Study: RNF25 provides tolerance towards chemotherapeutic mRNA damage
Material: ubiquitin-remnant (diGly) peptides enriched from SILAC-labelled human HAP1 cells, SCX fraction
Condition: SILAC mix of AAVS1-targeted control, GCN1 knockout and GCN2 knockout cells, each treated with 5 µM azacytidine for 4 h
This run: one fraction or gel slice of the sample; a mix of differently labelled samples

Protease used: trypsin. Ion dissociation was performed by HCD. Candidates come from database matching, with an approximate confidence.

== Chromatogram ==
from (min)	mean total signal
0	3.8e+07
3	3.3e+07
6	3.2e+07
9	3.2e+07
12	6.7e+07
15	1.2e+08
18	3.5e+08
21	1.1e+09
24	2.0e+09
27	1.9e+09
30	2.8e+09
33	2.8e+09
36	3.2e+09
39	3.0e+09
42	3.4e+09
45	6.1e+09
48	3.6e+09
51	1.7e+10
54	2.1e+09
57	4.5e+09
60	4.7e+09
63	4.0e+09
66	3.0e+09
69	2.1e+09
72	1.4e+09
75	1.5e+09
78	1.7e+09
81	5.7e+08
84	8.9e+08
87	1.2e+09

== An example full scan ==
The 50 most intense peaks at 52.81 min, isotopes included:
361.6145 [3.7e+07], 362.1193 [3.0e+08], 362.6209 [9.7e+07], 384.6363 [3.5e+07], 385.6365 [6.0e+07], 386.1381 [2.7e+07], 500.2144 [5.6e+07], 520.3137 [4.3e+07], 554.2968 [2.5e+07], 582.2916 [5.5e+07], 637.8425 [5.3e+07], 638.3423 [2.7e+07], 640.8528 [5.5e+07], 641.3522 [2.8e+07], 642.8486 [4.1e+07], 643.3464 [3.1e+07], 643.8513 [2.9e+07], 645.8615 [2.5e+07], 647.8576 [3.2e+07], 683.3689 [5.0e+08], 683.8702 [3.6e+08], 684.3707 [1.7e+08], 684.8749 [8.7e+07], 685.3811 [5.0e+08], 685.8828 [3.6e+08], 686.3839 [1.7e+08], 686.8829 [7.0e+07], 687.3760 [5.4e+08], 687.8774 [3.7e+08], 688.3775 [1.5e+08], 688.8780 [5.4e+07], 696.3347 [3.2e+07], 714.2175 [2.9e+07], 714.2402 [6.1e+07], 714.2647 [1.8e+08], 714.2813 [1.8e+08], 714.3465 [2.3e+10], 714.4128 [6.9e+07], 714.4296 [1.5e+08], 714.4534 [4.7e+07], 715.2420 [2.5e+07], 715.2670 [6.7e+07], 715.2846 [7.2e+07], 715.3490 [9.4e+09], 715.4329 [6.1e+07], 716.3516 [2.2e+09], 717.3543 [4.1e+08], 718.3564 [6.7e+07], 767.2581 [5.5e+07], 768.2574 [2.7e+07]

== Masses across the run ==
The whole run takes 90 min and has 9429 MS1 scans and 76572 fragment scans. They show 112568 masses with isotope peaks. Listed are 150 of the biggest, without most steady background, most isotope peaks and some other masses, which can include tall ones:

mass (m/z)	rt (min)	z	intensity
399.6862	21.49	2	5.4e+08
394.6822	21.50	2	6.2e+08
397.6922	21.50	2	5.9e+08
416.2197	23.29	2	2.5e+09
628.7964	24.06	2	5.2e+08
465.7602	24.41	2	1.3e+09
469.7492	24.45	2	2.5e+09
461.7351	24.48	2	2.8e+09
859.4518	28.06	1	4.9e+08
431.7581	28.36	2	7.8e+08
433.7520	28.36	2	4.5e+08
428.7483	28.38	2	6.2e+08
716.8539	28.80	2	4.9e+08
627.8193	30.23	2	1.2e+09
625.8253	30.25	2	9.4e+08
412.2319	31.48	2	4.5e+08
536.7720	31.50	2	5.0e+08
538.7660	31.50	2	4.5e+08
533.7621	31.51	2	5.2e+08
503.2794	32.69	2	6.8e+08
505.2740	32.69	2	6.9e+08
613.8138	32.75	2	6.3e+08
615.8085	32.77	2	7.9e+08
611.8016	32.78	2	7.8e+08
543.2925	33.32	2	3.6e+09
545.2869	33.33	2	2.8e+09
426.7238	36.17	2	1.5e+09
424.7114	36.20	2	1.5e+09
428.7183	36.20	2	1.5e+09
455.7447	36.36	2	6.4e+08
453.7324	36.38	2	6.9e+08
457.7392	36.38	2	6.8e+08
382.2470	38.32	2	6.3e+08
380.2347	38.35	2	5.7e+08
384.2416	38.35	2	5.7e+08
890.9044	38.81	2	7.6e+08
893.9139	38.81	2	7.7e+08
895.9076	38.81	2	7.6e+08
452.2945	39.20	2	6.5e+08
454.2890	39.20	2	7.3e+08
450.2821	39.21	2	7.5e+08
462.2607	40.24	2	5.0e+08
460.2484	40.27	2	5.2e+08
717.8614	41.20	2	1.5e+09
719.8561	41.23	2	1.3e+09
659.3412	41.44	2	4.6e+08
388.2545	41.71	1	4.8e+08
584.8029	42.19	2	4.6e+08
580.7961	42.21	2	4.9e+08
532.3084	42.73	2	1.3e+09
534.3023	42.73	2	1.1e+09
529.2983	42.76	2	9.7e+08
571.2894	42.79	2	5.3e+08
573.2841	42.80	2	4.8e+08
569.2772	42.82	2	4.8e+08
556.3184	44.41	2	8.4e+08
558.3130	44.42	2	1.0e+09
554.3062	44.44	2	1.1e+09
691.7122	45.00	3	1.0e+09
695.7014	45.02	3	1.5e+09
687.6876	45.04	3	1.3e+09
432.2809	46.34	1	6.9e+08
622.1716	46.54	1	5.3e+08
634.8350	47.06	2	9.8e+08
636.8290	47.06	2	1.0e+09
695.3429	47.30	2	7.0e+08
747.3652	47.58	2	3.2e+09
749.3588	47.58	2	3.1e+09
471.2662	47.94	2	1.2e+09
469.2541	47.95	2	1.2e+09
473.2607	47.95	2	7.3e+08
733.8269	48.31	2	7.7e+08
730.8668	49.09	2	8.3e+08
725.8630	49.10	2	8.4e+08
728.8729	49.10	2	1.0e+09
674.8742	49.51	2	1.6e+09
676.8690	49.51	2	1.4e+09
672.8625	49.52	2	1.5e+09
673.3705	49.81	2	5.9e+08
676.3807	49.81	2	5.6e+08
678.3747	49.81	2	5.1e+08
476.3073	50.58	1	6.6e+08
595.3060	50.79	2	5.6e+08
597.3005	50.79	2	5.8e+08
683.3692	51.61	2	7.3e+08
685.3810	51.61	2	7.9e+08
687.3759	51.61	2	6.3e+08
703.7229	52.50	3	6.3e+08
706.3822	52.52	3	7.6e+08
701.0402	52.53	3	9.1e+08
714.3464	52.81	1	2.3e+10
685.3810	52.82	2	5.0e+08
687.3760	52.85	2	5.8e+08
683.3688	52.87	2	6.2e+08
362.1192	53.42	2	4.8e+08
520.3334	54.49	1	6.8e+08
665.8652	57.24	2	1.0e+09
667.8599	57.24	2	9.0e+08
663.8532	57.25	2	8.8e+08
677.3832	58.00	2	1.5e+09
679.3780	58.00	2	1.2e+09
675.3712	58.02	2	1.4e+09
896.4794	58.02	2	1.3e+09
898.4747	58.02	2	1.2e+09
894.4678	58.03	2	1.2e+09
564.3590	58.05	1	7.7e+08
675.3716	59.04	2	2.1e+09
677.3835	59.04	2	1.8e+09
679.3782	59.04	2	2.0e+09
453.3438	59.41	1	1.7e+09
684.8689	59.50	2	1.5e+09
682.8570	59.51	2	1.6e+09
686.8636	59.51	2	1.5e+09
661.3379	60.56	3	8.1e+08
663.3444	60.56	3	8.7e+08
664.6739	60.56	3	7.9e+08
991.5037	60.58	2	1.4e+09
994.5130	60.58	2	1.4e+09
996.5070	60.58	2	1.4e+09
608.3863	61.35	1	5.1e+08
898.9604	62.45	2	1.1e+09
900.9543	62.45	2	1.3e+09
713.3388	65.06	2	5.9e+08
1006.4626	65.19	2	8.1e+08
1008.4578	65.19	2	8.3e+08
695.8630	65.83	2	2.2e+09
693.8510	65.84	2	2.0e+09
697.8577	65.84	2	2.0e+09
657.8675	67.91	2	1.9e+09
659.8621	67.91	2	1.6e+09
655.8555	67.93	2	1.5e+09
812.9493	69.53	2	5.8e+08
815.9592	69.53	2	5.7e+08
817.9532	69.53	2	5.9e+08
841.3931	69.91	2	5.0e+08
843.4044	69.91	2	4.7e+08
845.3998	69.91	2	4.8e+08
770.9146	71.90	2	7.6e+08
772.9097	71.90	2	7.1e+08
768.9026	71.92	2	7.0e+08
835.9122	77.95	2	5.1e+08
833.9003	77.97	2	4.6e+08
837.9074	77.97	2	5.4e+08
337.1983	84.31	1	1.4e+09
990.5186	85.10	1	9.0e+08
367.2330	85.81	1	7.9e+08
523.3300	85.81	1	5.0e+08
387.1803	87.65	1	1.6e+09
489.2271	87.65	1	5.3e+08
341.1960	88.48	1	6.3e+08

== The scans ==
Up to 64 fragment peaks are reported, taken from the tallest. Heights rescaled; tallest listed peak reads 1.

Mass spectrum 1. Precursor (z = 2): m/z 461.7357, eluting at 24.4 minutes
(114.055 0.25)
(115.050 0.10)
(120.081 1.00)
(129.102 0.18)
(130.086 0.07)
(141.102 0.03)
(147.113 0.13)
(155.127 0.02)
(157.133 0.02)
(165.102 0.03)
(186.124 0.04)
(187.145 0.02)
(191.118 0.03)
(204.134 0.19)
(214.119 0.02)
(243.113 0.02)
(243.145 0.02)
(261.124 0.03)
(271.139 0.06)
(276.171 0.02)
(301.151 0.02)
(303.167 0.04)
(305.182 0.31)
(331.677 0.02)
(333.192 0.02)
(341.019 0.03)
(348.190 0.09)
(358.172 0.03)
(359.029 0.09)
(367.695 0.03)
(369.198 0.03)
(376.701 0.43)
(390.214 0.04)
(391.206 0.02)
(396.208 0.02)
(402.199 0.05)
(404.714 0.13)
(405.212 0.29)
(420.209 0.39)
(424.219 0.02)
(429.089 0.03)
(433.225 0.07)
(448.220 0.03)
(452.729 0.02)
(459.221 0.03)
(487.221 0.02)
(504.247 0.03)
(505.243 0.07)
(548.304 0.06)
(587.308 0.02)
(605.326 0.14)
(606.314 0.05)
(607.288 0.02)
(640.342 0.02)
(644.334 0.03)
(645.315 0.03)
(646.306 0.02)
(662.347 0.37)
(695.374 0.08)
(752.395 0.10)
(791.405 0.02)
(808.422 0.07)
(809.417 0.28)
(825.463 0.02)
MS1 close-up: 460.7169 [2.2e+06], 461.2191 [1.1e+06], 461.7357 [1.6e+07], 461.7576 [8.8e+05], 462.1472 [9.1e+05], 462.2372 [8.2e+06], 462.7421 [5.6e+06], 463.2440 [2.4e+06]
Likeliest peptide: [+42.0106]-AFK[+114.0429]DTGK (confidence 99%)
Protein: Small ribosomal subunit protein uS10 (RPS20, P60866)
Annotated peaks: b1+ = 114.055, Imm-F = 120.081, y1-H2O+ = 129.102, y1-NH3+ = 130.086, y1+ = 147.113, y2-H2O+ = 186.124, y2+ = 204.134, b2-H2O+ = 243.113, b2+ = 261.124, y3+ = 305.182, y5++ = 331.677, internal K[+114.0429]D = 358.172, internal FK[+114.0429] = 390.214, y6-H2O++ = 396.208, y4-H2O+ = 402.199, y6++ = 405.212, y4+ = 420.209, precursor-H2O++ = 452.729, internal K[+114.0429]DT = 459.221, internal FK[+114.0429]D = 505.243, y5-H2O+ = 644.334, y5-NH3+ = 645.315, y5+ = 662.347, y6-H2O+ = 791.405, y6+ = 809.417

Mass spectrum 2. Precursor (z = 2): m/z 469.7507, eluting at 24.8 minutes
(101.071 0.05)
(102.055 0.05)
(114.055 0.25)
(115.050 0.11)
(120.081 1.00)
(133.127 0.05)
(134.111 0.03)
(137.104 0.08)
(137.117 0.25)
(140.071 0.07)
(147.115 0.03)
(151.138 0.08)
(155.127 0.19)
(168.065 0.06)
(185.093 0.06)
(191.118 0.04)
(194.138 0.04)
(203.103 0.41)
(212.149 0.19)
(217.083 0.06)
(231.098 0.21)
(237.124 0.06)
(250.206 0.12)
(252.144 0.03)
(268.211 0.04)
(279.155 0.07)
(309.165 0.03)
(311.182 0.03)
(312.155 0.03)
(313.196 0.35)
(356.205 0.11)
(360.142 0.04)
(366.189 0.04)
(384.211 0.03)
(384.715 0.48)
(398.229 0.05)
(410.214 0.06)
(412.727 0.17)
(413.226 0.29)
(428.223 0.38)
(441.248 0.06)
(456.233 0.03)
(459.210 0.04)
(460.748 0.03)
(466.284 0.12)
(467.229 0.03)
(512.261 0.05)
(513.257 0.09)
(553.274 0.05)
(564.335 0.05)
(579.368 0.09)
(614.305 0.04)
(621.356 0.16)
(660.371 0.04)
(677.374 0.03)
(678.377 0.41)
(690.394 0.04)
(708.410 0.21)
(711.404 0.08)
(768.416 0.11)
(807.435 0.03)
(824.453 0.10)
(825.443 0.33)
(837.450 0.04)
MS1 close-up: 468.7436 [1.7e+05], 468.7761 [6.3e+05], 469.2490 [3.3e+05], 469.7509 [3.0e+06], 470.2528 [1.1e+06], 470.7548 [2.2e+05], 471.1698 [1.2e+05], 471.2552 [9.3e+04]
Likeliest peptide: TEEISEVK[+4.0251] (confidence 99%)
Protein: Amyloid-beta precursor protein (APP, P05067)
Annotated peaks: Imm-E = 102.055, y1-H2O+ = 133.127, y1-NH3+ = 134.111, y1+ = 151.138, a2+ = 203.103, b2+ = 231.098, y2+ = 250.206, b3+ = 360.142, precursor-H2O++ = 460.748, y4+ = 466.284, y5+ = 579.368, y6-H2O+ = 690.394, y6+ = 708.410, y7+ = 837.450

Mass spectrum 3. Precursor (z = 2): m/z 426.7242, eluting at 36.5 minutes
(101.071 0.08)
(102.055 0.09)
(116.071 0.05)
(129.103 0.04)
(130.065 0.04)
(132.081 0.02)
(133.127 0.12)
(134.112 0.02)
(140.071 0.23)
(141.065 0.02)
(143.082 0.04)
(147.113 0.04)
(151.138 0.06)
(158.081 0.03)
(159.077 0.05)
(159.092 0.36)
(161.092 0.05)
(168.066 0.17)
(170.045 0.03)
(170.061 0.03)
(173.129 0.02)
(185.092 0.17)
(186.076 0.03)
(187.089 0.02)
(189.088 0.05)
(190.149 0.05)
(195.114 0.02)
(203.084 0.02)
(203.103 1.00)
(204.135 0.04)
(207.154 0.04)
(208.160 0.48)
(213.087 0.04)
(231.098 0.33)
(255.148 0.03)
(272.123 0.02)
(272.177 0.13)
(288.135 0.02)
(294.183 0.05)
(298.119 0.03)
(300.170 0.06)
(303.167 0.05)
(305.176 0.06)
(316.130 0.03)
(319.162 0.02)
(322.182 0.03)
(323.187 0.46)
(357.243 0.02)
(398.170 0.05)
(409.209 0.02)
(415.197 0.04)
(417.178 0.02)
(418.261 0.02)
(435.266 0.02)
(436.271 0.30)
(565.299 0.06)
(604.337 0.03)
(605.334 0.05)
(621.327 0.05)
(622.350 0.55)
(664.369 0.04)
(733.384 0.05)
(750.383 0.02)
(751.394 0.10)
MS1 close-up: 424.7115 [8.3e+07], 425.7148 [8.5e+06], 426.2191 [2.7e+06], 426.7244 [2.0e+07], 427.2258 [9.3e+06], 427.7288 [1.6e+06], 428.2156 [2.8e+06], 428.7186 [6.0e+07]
Likeliest peptide: TEWLDGK[+4.0251] (confidence 99%)
Protein: Peptidyl-prolyl cis-trans isomerase A (PPIA, P62937) (or a close relative)
Annotated peaks: Imm-E = 102.055, y1-H2O+ = 133.127, y1-NH3+ = 134.112, y1+ = 151.138, Imm-W = 159.092, y2-H2O+ = 190.149, a2+ = 203.103, y2+ = 208.160, b2-H2O+ = 213.087, b2+ = 231.098, internal WL-CO = 272.177, internal EW-CO = 288.135, internal EW-H2O = 298.119, internal WL = 300.170, y5-NH3++ = 303.167, y3-H2O+ = 305.176, internal EW = 316.130, y3+ = 323.187, internal WLD = 415.197, b3+ = 417.178, y4-H2O+ = 418.261, y4+ = 436.271, y5-H2O+ = 604.337, y5+ = 622.350, y6-H2O+ = 733.384, y6+ = 751.394

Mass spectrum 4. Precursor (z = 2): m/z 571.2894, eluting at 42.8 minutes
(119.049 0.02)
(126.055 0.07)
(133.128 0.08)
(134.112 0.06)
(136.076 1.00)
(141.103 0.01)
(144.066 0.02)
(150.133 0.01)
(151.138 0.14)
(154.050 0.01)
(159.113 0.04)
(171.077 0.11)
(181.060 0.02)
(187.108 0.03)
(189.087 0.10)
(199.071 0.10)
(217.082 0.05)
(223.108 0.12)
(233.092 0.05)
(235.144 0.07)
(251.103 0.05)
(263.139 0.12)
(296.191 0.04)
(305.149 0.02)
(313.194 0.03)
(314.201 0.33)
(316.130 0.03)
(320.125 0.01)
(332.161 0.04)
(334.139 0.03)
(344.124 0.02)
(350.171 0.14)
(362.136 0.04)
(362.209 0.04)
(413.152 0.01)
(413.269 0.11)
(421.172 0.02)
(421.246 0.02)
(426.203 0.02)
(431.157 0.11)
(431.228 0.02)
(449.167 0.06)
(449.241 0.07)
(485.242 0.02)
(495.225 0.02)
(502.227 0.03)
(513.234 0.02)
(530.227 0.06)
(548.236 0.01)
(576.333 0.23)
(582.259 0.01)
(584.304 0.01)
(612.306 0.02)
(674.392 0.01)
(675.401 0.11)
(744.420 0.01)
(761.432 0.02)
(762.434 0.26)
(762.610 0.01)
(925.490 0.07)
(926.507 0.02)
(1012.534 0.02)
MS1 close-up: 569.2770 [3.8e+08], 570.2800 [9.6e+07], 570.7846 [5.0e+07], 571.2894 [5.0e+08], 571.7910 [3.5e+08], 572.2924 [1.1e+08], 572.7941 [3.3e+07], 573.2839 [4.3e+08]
Likeliest peptide: ESYSVYVYK[+4.0251] (confidence 99%)
Protein: Histone H2B type 1-D (H2BC5, P58876) (or a close relative)
Annotated peaks: y1-H2O+ = 133.128, y1-NH3+ = 134.112, Imm-Y = 136.076, y1+ = 151.138, internal SV-CO = 159.113, internal SV = 187.108, a2+ = 189.087, b2-H2O+ = 199.071, b2+ = 217.082, internal SY-CO = 223.108, internal SY-H2O = 233.092, internal VY-CO = 235.144, internal SY = 251.103, internal VY = 263.139, y2-H2O+ = 296.191, y2+ = 314.201, internal YSV-H2O = 332.161, internal YSV = 350.171, b3-H2O+ = 362.136, internal VYV = 362.209, y3+ = 413.269, internal YVY = 426.203, b4-H2O+ = 449.167, internal SVYV = 449.241, internal YSVY = 513.234, b5-H2O+ = 548.236, y4+ = 576.333, y5+ = 675.401, y6-H2O+ = 744.420, y6+ = 762.434, y7+ = 925.490, y8+ = 1012.534

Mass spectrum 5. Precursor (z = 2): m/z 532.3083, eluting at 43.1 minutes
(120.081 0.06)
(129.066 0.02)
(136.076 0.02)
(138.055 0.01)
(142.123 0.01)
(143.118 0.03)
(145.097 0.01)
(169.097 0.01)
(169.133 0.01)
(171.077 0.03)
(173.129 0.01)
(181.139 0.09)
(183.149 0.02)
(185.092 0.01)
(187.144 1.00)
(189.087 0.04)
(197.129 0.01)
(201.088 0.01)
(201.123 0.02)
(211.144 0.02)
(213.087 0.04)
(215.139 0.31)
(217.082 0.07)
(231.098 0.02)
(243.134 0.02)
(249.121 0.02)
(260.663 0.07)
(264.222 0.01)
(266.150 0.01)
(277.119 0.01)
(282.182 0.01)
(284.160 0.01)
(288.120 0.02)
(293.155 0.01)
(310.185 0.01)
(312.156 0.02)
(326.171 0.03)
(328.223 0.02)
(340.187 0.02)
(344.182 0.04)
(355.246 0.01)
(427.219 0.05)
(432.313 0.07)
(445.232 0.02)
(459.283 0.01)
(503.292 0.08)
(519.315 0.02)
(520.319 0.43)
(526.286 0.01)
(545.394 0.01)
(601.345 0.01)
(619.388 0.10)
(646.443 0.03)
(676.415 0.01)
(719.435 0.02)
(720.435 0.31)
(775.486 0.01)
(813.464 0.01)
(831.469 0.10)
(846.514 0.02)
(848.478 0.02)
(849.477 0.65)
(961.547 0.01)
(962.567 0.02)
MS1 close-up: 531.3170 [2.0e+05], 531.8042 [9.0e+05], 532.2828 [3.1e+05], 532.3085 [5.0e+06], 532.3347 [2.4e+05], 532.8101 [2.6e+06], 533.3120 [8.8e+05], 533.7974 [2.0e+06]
Likeliest peptide: TLETVPLER[+6.0201] (confidence 99%)
Protein: Heterogeneous nuclear ribonucleoproteins A2/B1 (HNRNPA2B1, P22626)
Annotated peaks: internal TV-CO = 173.129, y1+ = 181.139, internal PL-CO = 183.149, a2+ = 187.144, b2-H2O+ = 197.129, internal TV = 201.123, internal PL = 211.144, internal ET-H2O = 213.087, b2+ = 215.139, internal ET = 231.098, internal LE = 243.134, y4++ = 260.663, y2-NH3+ = 293.155, y2+ = 310.185, b3-H2O+ = 326.171, internal PLE = 340.187, b3+ = 344.182, b4-H2O+ = 427.219, b4+ = 445.232, y4-NH3+ = 503.292, y4+ = 520.319, b5-H2O+ = 526.286, y5+ = 619.388, y6+ = 720.435, y7-H2O+ = 831.469, y7+ = 849.477, y8+ = 962.567

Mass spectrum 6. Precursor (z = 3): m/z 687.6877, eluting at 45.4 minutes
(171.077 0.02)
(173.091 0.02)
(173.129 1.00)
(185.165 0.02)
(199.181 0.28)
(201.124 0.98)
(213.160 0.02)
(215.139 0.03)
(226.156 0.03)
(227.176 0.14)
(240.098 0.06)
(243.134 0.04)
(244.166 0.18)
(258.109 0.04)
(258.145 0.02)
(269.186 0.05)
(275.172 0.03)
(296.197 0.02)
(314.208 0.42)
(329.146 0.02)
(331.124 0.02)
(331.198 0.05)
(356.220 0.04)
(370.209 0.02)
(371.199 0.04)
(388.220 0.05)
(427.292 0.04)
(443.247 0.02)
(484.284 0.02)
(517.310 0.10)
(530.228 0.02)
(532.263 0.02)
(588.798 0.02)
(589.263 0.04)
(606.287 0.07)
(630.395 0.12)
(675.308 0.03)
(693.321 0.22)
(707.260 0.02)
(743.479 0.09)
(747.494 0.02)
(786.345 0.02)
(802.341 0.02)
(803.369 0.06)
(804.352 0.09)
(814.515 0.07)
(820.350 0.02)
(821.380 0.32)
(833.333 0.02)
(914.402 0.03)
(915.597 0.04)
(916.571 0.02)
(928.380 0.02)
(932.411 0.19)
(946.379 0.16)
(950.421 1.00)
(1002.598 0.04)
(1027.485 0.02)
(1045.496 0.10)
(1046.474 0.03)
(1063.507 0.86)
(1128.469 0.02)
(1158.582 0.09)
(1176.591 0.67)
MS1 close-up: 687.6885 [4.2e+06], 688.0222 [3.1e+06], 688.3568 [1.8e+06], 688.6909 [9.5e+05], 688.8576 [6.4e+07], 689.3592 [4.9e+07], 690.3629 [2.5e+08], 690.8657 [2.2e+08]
Likeliest peptide: [+42.0106]-ASGADSKGDDLSTAILK[+114.0429]QK (confidence 90%)
Protein: Transitional endoplasmic reticulum ATPase (VCP, P55072)
Annotated peaks: a2+ = 173.091, b3-H2O+ = 240.098, b3+ = 258.109, y2-NH3+ = 258.145, y2+ = 275.172, b4+ = 329.146, y3+ = 517.310, b11++ = 530.228, y4+ = 630.395, y5+ = 743.479, y6+ = 814.515, b10+ = 946.379, y8+ = 1002.598

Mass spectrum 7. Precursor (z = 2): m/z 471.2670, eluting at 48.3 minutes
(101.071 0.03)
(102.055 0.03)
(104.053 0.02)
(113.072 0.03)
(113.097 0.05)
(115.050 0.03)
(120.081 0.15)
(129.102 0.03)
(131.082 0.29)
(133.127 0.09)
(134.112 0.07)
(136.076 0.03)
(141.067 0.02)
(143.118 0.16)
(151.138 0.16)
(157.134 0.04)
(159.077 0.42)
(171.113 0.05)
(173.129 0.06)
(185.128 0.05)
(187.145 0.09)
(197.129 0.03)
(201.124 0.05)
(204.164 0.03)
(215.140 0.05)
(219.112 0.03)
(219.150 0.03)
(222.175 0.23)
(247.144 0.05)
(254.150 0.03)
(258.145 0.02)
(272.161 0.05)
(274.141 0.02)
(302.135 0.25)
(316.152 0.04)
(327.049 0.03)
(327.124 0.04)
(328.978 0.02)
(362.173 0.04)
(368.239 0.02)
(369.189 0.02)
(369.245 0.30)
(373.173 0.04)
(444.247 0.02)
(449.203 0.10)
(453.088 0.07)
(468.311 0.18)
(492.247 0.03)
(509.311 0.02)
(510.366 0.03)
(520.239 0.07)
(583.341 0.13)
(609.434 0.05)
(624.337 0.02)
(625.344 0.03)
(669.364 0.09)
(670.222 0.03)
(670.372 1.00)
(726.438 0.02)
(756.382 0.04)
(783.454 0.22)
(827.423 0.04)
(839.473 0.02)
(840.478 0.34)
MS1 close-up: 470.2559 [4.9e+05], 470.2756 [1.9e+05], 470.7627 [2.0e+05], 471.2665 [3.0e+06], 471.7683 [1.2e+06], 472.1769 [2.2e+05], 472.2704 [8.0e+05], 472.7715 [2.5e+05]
Likeliest peptide: TGISDVFAK[+4.0251] (confidence 99%)
Protein: Nucleolin (NCL, P19338)
Annotated peaks: Imm-F = 120.081, a2+ = 131.082, y1-H2O+ = 133.127, y1-NH3+ = 134.112, b2-H2O+ = 141.067, internal GI-CO = 143.118, y1+ = 151.138, b2+ = 159.077, internal GI = 171.113, internal IS-CO = 173.129, internal IS = 201.124, y2-H2O+ = 204.164, internal FA = 219.112, internal VF-CO = 219.150, y2+ = 222.175, internal VF = 247.144, b3-H2O+ = 254.150, internal GIS = 258.145, b3+ = 272.161, internal SDV = 302.135, internal ISD = 316.152, internal DVF = 362.173, y3+ = 369.245, internal GISD = 373.173, internal SDVF = 449.203, y4+ = 468.311, y5+ = 583.341, y6+ = 670.372, y7+ = 783.454, y8+ = 840.478

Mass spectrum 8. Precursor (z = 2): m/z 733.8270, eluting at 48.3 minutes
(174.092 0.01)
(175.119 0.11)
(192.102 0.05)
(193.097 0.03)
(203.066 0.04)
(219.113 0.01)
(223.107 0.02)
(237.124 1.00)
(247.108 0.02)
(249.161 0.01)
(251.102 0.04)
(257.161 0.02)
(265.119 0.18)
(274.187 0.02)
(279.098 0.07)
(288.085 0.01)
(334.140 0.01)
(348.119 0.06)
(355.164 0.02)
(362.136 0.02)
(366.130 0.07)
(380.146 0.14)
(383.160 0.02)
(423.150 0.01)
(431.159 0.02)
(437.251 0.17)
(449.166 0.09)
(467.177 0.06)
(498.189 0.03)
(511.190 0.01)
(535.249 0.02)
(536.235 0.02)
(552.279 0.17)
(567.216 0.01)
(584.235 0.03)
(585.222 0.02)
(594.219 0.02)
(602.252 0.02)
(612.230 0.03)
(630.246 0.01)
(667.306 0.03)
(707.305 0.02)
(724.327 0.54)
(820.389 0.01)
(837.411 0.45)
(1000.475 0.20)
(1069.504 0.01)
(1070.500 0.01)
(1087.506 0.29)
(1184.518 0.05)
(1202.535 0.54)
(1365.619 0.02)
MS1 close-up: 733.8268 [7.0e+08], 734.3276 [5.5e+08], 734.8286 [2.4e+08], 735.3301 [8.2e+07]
Likeliest peptide: TYDSYLGDDYVR (confidence 99%)
Protein: Serotransferrin (TF, Q29443, Bos taurus), a common contaminant
Annotated peaks: y1+ = 175.119, internal DS = 203.066, internal SY-CO = 223.107, a2+ = 237.124, b2-H2O+ = 247.108, internal SY = 251.102, y2-NH3+ = 257.161, b2+ = 265.119, y2+ = 274.187, internal YD = 279.098, internal GDD = 288.085, internal YDS-H2O = 348.119, b3-H2O+ = 362.136, internal YDS = 366.130, b3+ = 380.146, y3+ = 437.251, b4-H2O+ = 449.166, b4+ = 467.177, y4-NH3+ = 535.249, y4+ = 552.279, b5-H2O+ = 612.230, b5+ = 630.246, y5+ = 667.306, y6-NH3+ = 707.305, y6+ = 724.327, y7-NH3+ = 820.389, y7+ = 837.411, y8+ = 1000.475, y9-H2O+ = 1069.504, y9-H2O+ 13C = 1070.500, y9+ = 1087.506, y10-H2O+ = 1184.518, y10+ = 1202.535

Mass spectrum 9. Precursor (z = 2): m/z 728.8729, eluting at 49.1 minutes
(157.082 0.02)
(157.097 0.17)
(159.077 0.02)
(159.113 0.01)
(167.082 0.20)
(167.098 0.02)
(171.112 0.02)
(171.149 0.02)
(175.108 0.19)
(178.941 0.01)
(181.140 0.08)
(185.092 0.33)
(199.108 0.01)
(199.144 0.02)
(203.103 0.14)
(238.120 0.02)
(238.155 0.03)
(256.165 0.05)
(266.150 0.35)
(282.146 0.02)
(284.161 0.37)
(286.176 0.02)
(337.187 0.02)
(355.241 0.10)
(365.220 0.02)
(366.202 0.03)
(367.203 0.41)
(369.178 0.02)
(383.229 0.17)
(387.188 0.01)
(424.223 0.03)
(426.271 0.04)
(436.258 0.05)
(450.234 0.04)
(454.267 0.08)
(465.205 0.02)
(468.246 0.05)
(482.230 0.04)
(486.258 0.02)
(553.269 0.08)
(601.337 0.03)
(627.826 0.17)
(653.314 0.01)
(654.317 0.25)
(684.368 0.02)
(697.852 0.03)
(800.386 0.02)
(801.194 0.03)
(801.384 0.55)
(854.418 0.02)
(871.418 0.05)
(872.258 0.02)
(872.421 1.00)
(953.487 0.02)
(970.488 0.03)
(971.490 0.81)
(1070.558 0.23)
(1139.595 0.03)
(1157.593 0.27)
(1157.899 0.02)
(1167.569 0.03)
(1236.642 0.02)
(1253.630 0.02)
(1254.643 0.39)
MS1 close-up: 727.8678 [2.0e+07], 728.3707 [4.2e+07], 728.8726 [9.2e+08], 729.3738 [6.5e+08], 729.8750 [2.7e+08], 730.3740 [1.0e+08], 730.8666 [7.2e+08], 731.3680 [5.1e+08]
Likeliest peptide: TTPSVVAFTADGER[+6.0201] (confidence 99%)
Protein: Stress-70 protein, mitochondrial (HSPA9, P38646)
Annotated peaks: internal VA = 171.112, internal VV-CO = 171.149, a2+ = 175.108, y1+ = 181.140, b2-H2O+ = 185.092, internal TP = 199.108, internal VV = 199.144, b2+ = 203.103, internal PSV-H2O = 266.150, b3-H2O+ = 282.146, internal PSV = 284.161, internal SVV = 286.176, y3+ = 367.203, b4-H2O+ = 369.178, internal PSVV = 383.229, b4+ = 387.188, internal PSVVA = 454.267, y4-NH3+ = 465.205, b5-H2O+ = 468.246, y4+ = 482.230, b5+ = 486.258, y5+ = 553.269, internal PSVVAF = 601.337, y12++ = 627.826, y6+ = 654.317, y7+ = 801.384, y8-H2O+ = 854.418, y8+ = 872.421, y9-H2O+ = 953.487, y9+ = 971.490, y10+ = 1070.558, y11+ = 1157.593, y12-H2O+ = 1236.642, y12+ = 1254.643

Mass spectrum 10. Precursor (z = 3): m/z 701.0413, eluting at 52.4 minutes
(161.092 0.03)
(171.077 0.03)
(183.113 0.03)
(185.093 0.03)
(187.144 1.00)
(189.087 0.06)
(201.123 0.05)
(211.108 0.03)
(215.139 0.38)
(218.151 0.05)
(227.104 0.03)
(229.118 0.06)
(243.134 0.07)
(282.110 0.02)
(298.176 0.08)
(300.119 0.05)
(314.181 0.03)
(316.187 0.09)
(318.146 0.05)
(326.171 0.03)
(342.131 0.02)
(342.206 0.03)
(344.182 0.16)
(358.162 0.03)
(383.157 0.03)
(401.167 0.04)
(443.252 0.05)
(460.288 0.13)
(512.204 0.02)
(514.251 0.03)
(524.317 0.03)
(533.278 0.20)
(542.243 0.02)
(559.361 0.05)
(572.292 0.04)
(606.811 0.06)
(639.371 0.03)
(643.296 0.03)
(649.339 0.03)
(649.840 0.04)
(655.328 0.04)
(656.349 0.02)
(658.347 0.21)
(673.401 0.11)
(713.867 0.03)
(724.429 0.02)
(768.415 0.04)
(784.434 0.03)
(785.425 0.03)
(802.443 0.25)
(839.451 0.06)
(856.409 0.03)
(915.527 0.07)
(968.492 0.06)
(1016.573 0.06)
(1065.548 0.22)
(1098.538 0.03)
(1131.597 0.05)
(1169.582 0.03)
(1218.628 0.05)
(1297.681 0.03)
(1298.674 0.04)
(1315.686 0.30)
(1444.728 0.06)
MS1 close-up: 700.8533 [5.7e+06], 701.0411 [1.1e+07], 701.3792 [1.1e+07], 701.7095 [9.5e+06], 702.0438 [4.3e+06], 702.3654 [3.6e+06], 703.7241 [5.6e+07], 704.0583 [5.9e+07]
Likeliest peptide: TITLEVEPSDTIENVK[+114.0429]AK (confidence 99%)
Protein: Ubiquitin-ribosomal protein eL40 fusion protein (UBA52, P62987) (or a close relative)
Annotated peaks: internal PS = 185.093, a2+ = 187.144, y2-NH3+ = 201.123, internal EV-H2O = 211.108, b2+ = 215.139, y2+ = 218.151, internal EP = 227.104, internal EV = 229.118, internal LE = 243.134, internal PSD-H2O = 282.110, b3-H2O+ = 298.176, internal PSD = 300.119, internal K[+114.0429]A = 314.181, b3+ = 316.187, internal VEP = 326.171, internal LEV = 342.206, internal TLE = 344.182, internal EVE = 358.162, internal PSDT = 401.167, internal TLEV = 443.252, y3+ = 460.288, internal PSDTI = 514.251, y4+ = 559.361, b6-H2O+ = 639.371, internal PSDTIE = 643.296, y11-H2O++ = 649.339, y11-NH3++ = 649.840, y11++ = 658.347, y5+ = 673.401, y12-H2O++ = 713.867, b7-H2O+ = 768.415, y6-H2O+ = 784.434, y6+ = 802.443, y7+ = 915.527, y8+ = 1016.573, y9+ = 1131.597, y10+ = 1218.628, y11-H2O+ = 1297.681, y11-H2O+ 13C = 1298.674, y11+ = 1315.686, y12+ = 1444.728

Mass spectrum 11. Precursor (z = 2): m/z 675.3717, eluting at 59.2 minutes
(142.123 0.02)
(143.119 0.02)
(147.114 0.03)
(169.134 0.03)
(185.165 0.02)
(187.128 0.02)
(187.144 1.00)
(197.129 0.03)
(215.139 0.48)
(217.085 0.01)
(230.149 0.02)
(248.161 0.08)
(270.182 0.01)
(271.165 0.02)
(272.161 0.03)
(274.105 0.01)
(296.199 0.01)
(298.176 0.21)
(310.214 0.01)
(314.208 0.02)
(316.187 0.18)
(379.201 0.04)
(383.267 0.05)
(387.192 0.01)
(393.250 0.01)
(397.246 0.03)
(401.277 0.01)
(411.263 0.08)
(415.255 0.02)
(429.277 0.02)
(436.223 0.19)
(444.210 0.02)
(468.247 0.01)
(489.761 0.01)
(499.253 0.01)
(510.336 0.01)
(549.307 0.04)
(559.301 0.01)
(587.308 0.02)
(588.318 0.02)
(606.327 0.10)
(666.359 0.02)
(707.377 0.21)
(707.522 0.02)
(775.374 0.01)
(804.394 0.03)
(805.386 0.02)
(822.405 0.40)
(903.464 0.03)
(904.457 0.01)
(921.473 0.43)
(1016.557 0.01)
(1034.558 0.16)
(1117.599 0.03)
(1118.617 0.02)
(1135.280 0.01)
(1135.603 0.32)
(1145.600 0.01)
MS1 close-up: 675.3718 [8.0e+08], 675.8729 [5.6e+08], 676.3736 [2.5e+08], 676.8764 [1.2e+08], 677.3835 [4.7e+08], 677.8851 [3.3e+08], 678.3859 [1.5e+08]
Likeliest peptide: TLTIVDTGIGMTK (confidence 50%); or TLTLVDTGIGMTK (confidence 50%)
These differ only by I and L, which have the same mass.
Protein: Heat shock protein HSP 90-beta (HSP90AB1, P08238) (or a close relative)
Annotated peaks (best match): y1+ = 147.114, a2+ = 187.144, b2-H2O+ = 197.129, b2+ = 215.139, internal DT = 217.085, y2-H2O+ = 230.149, y2+ = 248.161, internal TGI = 272.161, internal DTG = 274.105, internal TIV-H2O = 296.199, b3-H2O+ = 298.176, internal TIV = 314.208, b3+ = 316.187, y3+ = 379.201, b4-H2O+ = 411.263, y4+ = 436.223, y5+ = 549.307, y11-H2O++ = 559.301, y6-H2O+ = 588.318, y6+ = 606.327, y7+ = 707.377, y8-H2O+ = 804.394, y8+ = 822.405, y9-H2O+ = 903.464, y9+ = 921.473, y10+ = 1034.558, y11-H2O+ = 1117.599, y11+ = 1135.603

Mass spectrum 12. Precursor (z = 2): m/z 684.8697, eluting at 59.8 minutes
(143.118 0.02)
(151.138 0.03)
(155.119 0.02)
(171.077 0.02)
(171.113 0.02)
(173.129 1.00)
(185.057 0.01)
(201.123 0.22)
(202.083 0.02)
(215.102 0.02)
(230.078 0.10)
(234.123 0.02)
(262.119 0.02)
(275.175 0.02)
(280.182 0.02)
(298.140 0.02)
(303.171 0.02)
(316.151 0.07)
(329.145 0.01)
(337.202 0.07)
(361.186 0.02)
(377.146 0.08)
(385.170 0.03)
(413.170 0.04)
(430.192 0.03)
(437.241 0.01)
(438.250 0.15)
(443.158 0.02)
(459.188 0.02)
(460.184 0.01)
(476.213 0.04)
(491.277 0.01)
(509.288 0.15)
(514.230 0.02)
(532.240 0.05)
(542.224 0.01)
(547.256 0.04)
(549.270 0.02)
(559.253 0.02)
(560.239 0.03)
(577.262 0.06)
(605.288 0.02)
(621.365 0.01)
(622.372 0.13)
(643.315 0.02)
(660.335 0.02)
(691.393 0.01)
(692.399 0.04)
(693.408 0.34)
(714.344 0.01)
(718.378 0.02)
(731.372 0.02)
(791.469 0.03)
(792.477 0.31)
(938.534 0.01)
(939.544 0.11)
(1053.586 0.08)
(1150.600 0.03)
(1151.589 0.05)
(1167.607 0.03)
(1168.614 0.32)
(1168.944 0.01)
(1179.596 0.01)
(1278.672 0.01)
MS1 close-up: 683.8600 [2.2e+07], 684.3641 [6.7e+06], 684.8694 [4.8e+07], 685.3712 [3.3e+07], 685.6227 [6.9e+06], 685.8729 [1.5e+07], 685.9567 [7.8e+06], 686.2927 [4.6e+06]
Likeliest peptide: TVDNFVALATGEK[+4.0251] (confidence 99%)
Protein: Peptidyl-prolyl cis-trans isomerase B (PPIB, P23284)
Annotated peaks: internal VA-CO = 143.118, y1+ = 151.138, internal VA = 171.113, a2+ = 173.129, b2+ = 201.123, internal DN-CO = 202.083, internal VD = 215.102, internal DN = 230.078, internal NF-CO = 234.123, internal NF = 262.119, y2+ = 280.182, b3-H2O+ = 298.140, b3+ = 316.151, internal VDN = 329.145, y3+ = 337.202, internal NFV = 361.186, internal DNF = 377.146, b4-NH3+ = 413.170, b4+ = 430.192, y4+ = 438.250, internal VDNF = 476.213, y5-H2O+ = 491.277, y5+ = 509.288, a5+ = 549.270, b5-H2O+ = 559.253, b5-NH3+ = 560.239, b5+ = 577.262, y6+ = 622.372, y7+ = 693.408, y8+ = 792.477, y9+ = 939.544, y10+ = 1053.586, y11-H2O+ = 1150.600, y11-NH3+ = 1151.589, y11+ = 1168.614

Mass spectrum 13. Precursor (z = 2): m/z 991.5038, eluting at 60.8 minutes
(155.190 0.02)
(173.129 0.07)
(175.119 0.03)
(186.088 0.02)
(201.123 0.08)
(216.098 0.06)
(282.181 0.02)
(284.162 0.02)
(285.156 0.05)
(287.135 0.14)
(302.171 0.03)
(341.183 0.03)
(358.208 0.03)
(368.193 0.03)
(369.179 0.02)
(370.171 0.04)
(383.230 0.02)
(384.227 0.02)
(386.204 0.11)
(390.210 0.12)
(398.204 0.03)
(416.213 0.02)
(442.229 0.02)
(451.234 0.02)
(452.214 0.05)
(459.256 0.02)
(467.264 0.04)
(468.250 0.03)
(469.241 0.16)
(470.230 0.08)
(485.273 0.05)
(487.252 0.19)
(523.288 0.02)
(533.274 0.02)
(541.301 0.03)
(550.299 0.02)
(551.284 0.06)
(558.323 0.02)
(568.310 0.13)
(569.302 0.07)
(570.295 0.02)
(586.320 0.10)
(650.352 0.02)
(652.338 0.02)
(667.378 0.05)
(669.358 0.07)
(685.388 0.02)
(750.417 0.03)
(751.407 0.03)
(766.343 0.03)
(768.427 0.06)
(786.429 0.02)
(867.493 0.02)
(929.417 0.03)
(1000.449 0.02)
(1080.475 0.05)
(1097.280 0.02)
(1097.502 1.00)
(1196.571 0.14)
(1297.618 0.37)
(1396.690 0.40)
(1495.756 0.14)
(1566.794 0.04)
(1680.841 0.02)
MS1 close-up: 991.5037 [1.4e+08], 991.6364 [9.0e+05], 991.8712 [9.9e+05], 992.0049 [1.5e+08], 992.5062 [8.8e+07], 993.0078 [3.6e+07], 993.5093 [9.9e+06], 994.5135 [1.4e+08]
Likeliest peptide: TVTNAVVTVPAYFNDSQR (confidence 99%)
Protein: Heat shock cognate 71 kDa protein (HSPA8, P11142)
Annotated peaks: a2+ = 173.129, y1+ = 175.119, internal NA = 186.088, b2+ = 201.123, internal TN = 216.098, b3-H2O+ = 284.162, internal NAV = 285.156, internal TNA = 287.135, b3+ = 302.171, internal NAVV = 384.227, internal VTNA = 386.204, y3+ = 390.210, b4-H2O+ = 398.204, b4+ = 416.213, a5+ = 459.256, b5-H2O+ = 469.241, b5+ = 487.252, a6+ = 558.323, b6-H2O+ = 568.310, b6+ = 586.320, b7-H2O+ = 667.378, b7+ = 685.388, y6+ = 766.343, b8-H2O+ = 768.427, b8+ = 786.429, b9-H2O+ = 867.493, y7+ = 929.417, y8+ = 1000.449, y9-NH3+ = 1080.475, y9+ = 1097.502, y10+ = 1196.571, y11+ = 1297.618, y12+ = 1396.690, y13+ = 1495.756, y14+ = 1566.794, y15+ = 1680.841

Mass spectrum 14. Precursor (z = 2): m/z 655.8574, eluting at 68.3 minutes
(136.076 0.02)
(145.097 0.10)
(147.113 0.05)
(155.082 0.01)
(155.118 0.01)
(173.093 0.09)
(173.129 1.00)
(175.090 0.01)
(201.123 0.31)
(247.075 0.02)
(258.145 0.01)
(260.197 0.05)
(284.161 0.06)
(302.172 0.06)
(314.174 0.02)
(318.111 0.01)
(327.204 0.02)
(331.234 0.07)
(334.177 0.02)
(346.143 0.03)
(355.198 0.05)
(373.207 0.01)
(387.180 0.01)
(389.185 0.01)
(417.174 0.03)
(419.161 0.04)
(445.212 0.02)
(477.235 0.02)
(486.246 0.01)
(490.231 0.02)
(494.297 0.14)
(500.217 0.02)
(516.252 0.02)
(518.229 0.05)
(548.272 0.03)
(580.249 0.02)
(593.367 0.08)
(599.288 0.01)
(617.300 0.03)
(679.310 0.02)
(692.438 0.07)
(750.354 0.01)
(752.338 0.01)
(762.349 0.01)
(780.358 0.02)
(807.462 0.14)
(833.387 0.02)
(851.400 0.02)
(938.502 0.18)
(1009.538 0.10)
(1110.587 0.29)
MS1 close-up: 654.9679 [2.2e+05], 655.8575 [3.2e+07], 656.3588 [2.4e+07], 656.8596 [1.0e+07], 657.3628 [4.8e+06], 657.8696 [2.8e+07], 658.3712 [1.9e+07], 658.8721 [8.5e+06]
Likeliest peptide: TVTAMDVVYALK (confidence 99%)
Protein: Histone H4 (H4C1, P62805)
Annotated peaks: Imm-Y = 136.076, internal TA-CO = 145.097, y1+ = 147.113, internal TA-H2O = 155.082, internal TA = 173.093, a2+ = 173.129, b2+ = 201.123, internal MD = 247.075, y2+ = 260.197, b3-H2O+ = 284.161, b3+ = 302.172, internal DVV = 314.174, internal AMD = 318.111, y3+ = 331.234, internal VYA = 334.177, internal MDV = 346.143, b4-H2O+ = 355.198, b4+ = 373.207, internal TAMD = 419.161, internal MDVV = 445.212, internal DVVY = 477.235, y4+ = 494.297, y5+ = 593.367, y6+ = 692.438, y7+ = 807.462, y8+ = 938.502, y9+ = 1009.538, y10+ = 1110.587

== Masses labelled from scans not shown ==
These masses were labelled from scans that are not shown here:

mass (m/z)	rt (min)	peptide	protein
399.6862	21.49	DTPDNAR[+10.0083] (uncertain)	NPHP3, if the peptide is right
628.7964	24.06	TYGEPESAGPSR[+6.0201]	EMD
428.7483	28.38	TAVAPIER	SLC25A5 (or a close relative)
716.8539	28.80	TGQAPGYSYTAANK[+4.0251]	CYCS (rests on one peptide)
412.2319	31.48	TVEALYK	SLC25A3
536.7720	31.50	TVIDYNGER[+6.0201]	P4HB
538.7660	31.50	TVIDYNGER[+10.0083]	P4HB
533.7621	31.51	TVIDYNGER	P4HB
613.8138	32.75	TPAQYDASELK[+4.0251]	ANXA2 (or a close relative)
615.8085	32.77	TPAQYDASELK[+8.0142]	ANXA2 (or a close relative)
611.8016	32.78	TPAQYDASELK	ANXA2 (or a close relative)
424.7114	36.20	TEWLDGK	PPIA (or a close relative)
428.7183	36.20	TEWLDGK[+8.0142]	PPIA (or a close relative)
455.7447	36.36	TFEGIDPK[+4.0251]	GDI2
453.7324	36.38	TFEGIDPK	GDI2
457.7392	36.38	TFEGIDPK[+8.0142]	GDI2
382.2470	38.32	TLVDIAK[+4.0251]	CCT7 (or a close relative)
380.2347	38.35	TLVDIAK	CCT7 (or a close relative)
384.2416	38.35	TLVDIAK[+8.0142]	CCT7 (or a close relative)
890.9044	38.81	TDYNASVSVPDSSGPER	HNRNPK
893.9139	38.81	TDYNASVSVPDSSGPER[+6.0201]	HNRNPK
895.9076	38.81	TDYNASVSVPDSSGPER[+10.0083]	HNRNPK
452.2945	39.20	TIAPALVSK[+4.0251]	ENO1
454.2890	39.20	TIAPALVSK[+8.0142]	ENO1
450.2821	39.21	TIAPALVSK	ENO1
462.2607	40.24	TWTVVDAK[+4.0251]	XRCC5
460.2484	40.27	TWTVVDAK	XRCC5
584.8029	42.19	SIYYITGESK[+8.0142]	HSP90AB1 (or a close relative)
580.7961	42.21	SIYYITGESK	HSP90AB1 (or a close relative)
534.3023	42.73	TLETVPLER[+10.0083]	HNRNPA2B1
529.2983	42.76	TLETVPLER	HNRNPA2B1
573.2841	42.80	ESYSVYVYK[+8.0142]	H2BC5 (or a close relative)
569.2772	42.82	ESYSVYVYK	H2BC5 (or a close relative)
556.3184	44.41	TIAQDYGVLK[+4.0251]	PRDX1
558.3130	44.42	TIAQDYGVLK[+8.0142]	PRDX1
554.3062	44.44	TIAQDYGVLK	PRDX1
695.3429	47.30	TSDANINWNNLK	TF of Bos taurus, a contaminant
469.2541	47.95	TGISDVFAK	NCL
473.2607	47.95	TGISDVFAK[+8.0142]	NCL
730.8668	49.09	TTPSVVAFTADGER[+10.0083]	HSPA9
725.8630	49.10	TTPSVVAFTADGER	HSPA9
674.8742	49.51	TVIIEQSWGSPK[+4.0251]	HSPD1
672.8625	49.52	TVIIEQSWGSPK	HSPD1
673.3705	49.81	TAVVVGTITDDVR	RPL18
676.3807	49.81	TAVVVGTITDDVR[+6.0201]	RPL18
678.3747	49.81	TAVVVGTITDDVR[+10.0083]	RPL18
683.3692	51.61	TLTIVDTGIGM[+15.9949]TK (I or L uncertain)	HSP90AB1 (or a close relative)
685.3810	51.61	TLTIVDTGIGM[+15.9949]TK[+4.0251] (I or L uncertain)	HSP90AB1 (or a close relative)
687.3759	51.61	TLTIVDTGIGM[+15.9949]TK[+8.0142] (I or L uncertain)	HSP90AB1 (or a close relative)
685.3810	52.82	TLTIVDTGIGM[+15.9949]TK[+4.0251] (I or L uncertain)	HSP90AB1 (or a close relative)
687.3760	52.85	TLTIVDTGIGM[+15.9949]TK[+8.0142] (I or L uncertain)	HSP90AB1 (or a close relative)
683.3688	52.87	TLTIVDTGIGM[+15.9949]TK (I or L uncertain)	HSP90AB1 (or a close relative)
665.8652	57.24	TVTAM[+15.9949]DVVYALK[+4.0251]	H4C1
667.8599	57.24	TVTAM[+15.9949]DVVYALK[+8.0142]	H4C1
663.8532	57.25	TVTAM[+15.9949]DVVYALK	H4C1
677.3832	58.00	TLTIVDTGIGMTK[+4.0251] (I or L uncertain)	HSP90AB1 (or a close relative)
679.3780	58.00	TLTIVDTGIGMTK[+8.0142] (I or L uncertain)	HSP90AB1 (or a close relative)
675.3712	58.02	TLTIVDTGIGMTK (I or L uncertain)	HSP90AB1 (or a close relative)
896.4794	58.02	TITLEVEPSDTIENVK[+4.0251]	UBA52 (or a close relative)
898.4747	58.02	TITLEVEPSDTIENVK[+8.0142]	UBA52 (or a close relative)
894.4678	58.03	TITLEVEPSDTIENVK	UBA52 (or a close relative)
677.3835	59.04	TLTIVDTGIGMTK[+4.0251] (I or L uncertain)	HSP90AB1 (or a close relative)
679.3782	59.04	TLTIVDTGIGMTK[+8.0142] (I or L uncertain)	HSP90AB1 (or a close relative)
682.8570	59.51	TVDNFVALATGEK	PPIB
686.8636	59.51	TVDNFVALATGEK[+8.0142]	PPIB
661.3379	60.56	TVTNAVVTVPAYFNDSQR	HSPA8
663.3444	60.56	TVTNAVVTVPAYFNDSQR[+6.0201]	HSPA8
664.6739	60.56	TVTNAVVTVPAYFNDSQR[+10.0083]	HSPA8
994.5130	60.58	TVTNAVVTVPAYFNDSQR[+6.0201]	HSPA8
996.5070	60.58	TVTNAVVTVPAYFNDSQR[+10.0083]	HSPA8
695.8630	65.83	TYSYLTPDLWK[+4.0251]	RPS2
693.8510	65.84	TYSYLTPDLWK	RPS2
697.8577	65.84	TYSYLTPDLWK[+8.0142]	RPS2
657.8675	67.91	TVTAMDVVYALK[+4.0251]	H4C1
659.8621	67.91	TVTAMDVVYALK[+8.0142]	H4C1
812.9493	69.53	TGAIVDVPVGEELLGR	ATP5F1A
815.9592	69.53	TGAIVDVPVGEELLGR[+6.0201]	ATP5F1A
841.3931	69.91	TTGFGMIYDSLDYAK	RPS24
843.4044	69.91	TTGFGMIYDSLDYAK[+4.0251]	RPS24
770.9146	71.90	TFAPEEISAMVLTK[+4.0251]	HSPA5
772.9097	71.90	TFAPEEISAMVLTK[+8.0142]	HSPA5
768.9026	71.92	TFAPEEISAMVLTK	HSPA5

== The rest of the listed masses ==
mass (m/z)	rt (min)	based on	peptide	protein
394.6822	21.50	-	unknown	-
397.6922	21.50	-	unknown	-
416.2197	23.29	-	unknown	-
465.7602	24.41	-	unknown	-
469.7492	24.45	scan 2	TEEISEVK[+4.0251]	APP
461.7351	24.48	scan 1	[+42.0106]-AFK[+114.0429]DTGK	RPS20
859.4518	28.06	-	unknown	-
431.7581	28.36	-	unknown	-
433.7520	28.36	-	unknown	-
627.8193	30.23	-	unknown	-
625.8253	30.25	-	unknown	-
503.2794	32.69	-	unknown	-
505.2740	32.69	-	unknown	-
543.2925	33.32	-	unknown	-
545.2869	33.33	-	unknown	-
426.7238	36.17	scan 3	TEWLDGK[+4.0251]	PPIA (or a close relative)
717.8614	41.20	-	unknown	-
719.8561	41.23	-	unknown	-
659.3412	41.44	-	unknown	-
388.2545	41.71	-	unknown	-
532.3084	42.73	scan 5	TLETVPLER[+6.0201]	HNRNPA2B1
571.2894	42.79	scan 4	ESYSVYVYK[+4.0251]	H2BC5 (or a close relative)
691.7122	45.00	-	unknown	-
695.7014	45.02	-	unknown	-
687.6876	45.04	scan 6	[+42.0106]-ASGADSKGDDLSTAILK[+114.0429]QK	VCP
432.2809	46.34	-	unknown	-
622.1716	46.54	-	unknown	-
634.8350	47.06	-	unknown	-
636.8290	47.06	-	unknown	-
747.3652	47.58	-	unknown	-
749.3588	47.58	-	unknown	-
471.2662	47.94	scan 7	TGISDVFAK[+4.0251]	NCL
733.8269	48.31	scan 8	TYDSYLGDDYVR	TF of Bos taurus, a contaminant
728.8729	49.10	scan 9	TTPSVVAFTADGER[+6.0201]	HSPA9
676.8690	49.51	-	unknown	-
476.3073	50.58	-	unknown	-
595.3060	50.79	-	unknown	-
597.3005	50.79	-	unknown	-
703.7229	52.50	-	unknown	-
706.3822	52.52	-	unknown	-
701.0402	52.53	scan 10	TITLEVEPSDTIENVK[+114.0429]AK	UBA52 (or a close relative)
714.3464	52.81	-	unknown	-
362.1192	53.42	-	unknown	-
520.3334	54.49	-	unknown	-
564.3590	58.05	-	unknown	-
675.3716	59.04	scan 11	TLTIVDTGIGMTK (I or L uncertain)	HSP90AB1 (or a close relative)
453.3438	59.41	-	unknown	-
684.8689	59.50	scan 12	TVDNFVALATGEK[+4.0251]	PPIB
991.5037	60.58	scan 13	TVTNAVVTVPAYFNDSQR	HSPA8
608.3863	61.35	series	likely an ethoxylated polymer, one of a series with steps of C2H4O	-
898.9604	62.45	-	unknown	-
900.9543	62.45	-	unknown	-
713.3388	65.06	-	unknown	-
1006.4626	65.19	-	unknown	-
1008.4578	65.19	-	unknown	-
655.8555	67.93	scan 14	TVTAMDVVYALK	H4C1
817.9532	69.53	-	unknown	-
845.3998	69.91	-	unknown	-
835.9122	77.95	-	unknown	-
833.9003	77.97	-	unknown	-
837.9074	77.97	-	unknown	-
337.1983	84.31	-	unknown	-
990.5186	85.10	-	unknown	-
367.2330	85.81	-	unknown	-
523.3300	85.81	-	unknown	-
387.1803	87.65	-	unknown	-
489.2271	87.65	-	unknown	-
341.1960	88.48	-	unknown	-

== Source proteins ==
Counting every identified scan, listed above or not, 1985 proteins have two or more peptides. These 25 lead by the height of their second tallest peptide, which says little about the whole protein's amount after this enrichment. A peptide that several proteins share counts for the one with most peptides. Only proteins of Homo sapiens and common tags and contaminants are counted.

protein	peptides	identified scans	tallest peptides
Heat shock cognate 71 kDa protein (HSPA8, P11142)	26	129	3.3e+09 1.4e+09 3.4e+08
Ubiquitin-ribosomal protein eL40 fusion protein (UBA52, P62987)	19	53	2.7e+09 1.3e+09 9.1e+08
Annexin A2 (ANXA2, P07355)	14	42	1.1e+09 7.9e+08 3.6e+07
Endoplasmic reticulum chaperone BiP (HSPA5, P11021)	15	106	1.4e+09 7.6e+08 1.1e+08
Serotransferrin (TF, Q29443, Bos taurus), a common contaminant	4	13	7.7e+08 7.0e+08 5.4e+06
Heat shock protein HSP 90-beta (HSP90AB1, P08238)	20	163	2.1e+09 4.9e+08 8.7e+07
Small ribosomal subunit protein uS5 (RPS2, P15880)	8	51	2.2e+09 4.4e+08 5.4e+07
Transitional endoplasmic reticulum ATPase (VCP, P55072)	17	40	1.3e+09 4.3e+08 2.0e+07
Profilin-1 (PFN1, P07737)	7	17	4.2e+08 3.8e+08 3.4e+07
T-complex protein 1 subunit eta (CCT7, Q99832)	11	72	6.3e+08 3.6e+08 9.4e+07
Peptidyl-prolyl cis-trans isomerase B (PPIB, P23284)	4	29	1.6e+09 3.5e+08 1.9e+07
Peroxiredoxin-1 (PRDX1, Q06830)	9	23	1.1e+09 2.7e+08 1.5e+07
Heterogeneous nuclear ribonucleoprotein F (HNRNPF, P52597)	3	57	2.7e+08 2.6e+08 1.7e+06
Small ribosomal subunit protein uS3 (RPS3, P23396)	11	43	3.0e+08 2.2e+08 6.4e+07
Probable ATP-dependent RNA helicase DDX5 (DDX5, P17844)	15	41	2.8e+08 2.2e+08 8.8e+07
Nucleolin (NCL, P19338)	20	51	1.2e+09 2.1e+08 1.4e+08
ATP synthase F(1) complex subunit alpha, mitochondrial (ATP5F1A, P25705)	12	45	5.8e+08 1.8e+08 1.5e+08
Glucose-6-phosphate isomerase (GPI, P06744)	9	50	2.8e+08 1.5e+08 1.6e+07
Proliferation-associated protein 2G4 (PA2G4, Q9UQ80)	11	27	2.4e+08 1.5e+08 1.5e+07
Actin, cytoplasmic 2 (ACTG1, P63261)	16	49	1.3e+09 1.4e+08 8.5e+07
Large ribosomal subunit protein eL18 (RPL18, Q07020)	4	25	5.9e+08 1.4e+08 1.1e+07
Histone H2B type 1-D (H2BC5, P58876)	8	24	5.3e+08 1.4e+08 1.3e+08
Hydroxyacyl-coenzyme A dehydrogenase, mitochondrial (HADH, Q16836)	5	19	3.6e+08 1.3e+08 1.9e+06
60 kDa heat shock protein, mitochondrial (HSPD1, P10809)	24	91	1.6e+09 1.2e+08 1.0e+08
Histone H3.3 (H3-3A, P84243) (or a close relative)	4	9	1.5e+08 1.1e+08 8.6e+05

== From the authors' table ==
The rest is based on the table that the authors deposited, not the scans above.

Ubiquitylation sites in GCN2-knockout versus control human HAP1 cells treated with azacytidine

GCN2 (EIF2AK4) is a kinase that senses uncharged tRNA and stalled or collided ribosomes with the help of its activator GCN1. It then phosphorylates eIF2α to switch on the integrated stress response. Azacytidine, a cytidine analogue used against myeloid leukemia, damages mRNA, and in HAP1 cells it kills through this GCN1–GCN2 pathway. GCN2-knockout cells and control cells edited at the AAVS1 safe-harbour locus were both given 5 µM azacytidine for 4 hours, and ubiquitin-modified peptides were enriched through their diglycine remnant.

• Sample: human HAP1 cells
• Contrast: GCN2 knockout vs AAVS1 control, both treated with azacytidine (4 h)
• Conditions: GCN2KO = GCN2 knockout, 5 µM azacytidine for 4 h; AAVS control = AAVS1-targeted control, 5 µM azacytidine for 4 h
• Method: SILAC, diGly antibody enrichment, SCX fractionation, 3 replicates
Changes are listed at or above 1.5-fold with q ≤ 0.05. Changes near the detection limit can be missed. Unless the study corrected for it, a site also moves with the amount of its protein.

Of 8736 ubiquitylation (diGly remnant) sites compared, 15 were higher and 25 lower in “GCN2KO” than in “AAVS control”.

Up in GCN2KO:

| gene | residue | protein id | protein | fold | consistent replicates |
| --- | --- | --- | --- | --- | --- |
| GOSR1 | K204 | O95249 | Golgi SNAP receptor complex member 1 | 69-fold | 2/2 |
| ZNF576 | K84 | Q9H609 | Zinc finger protein 576 | 30-fold | 2/2 |
| RPL19 | K181 | P84098 | Ribosomal protein L19 | 7.9-fold | 3/3 |
| RPL19 | K180 | P84098 | Ribosomal protein L19 | 7.7-fold | 3/3 |
| MACROH2A2 | K116 | Q9P0M6 | Core histone macro-H2A.2 | 6.9-fold | 3/3 |
| RPL19 | K186 | P84098 | Ribosomal protein L19 | 4.5-fold | 3/3 |
| RPL13A | K25 | P40429 | Large ribosomal subunit protein uL13 | 4.4-fold | 3/3 |
| RPL13A | K53 | P40429 | Large ribosomal subunit protein uL13 | 3.8-fold | 3/3 |
| PCM1 | K1440 | Q15154 | Pericentriolar material 1 protein | 3.6-fold | 3/3 |
| RPS3 | K75 | P23396 | Small ribosomal subunit protein uS3 | 3.2-fold | 3/3 |
| RPL13A | K159 | P40429 | Large ribosomal subunit protein uL13 | 3.2-fold | 3/3 |
| CCAR2 | K93 | Q8N163 | Cell cycle and apoptosis regulator protein 2 | 3.1-fold | 3/3 |
| RPS3 | K90 | P23396 | Small ribosomal subunit protein uS3 | 3-fold | 3/3 |
| CCAR2 | K287 | Q8N163 | Cell cycle and apoptosis regulator protein 2 | 3-fold | 3/3 |
| CYC1 | K50 | P08574 | Cytochrome c1, heme protein, mitochondrial | 2.9-fold | 3/3 |

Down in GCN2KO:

| gene name | residue | accession | protein | fold | consistent replicates |
| --- | --- | --- | --- | --- | --- |
| ZNF546 | K635 | Q86UE3 | Zinc finger protein 546 | 57-fold | 2/2 |
| CHAC1 | K109 | A0A0C4DGX1 | Cation transport regulator-like protein 1 | 13-fold | 2/2 |
| NSG1 | K3 | P42857 | Neuronal vesicle trafficking-associated protein 1 | 5.1-fold | 3/3 |
| NSG1 | K11 | P42857 | Neuronal vesicle trafficking-associated protein 1 | 4.2-fold | 3/3 |
| NSG1 | K49 | P42857 | Neuronal vesicle trafficking-associated protein 1 | 3.8-fold | 3/3 |
| EPHA3 | K977 | P29320 | Ephrin type-A receptor 3 | 3.7-fold | 3/3 |
| NDUFA8 | K106 | P51970 | NADH dehydrogenase [ubiquinone] 1 alpha subcomplex subunit 8 | 3.5-fold | 3/3 |
| CCDC58 | K114 | C9JQ41 | Coiled-coil domain-containing protein 58 | 3.5-fold | 3/3 |
| MET | K1190 | P08581 | Hepatocyte growth factor receptor | 3.5-fold | 3/3 |
| ITM2C | K3 | Q9NQX7 | Integral membrane protein 2C | 3.3-fold | 3/3 |
| DNM1L | K597 | O00429 | Dynamin-1-like protein | 3.2-fold | 3/3 |
| GNL3L | K297 | Q9NVN8 | Guanine nucleotide-binding protein-like 3-like protein | 2.9-fold | 3/3 |
| MIEF1 | K88 | B0QY95 | Mitochondrial dynamics protein MID51 | 2.8-fold | 3/3 |
| NDFIP1 | K204 | Q9BT67 | NEDD4 family-interacting protein 1 | 2.7-fold | 3/3 |
| MFF | K54 | Q9GZY8 | Mitochondrial fission factor | 2.7-fold | 3/3 |
| TMEM165 | K180 | Q9HC07 | Transmembrane protein 165 | 2.6-fold | 3/3 |
| MID1IP1 | K173 | Q9NPA3 | Mid1-interacting protein 1 | 2.6-fold | 3/3 |
| CSTF2T | K189 | Q9H0L4 | Cleavage stimulation factor subunit 2 tau variant | 2.6-fold | 3/3 |
| PAK2 | K492 | Q13177 | Serine/threonine-protein kinase PAK 2 | 2.5-fold | 3/3 |
| EPHA4 | K735 | P54764 | Ephrin type-A receptor 4 | 2.5-fold | 3/3 |
| PGAM5 | K88 | Q96HS1 | Serine/threonine-protein phosphatase PGAM5, mitochondrial | 2.5-fold | 3/3 |
| CALCOCO2 | K299 | Q13137 | Calcium-binding and coiled-coil domain-containing protein 2 | 2.5-fold | 3/3 |
| MFF | K302 | Q9GZY8 | Mitochondrial fission factor | 2.4-fold | 3/3 |
| DHCR24 | K76 | Q15392 | Delta(24)-sterol reductase | 2.3-fold | 3/3 |
| MIEF1 | K127 | B0QY95 | Mitochondrial dynamics protein MID51 | 2.3-fold | 3/3 |

CHAC1, a stress-response gene driven by ATF4, is among the strongest decreases, as expected when GCN2 signalling is lost. Ubiquitylation of the ribosomal proteins RPL19, uL13 and uS3 rises, while several mitochondrial fission factors (MFF, MID51, DRP1) show less. The knockout and control lines are separately derived clones, so isolated large changes such as those at ZNF546, ZNF576 or GOSR1 may reflect clonal differences rather than GCN2 loss.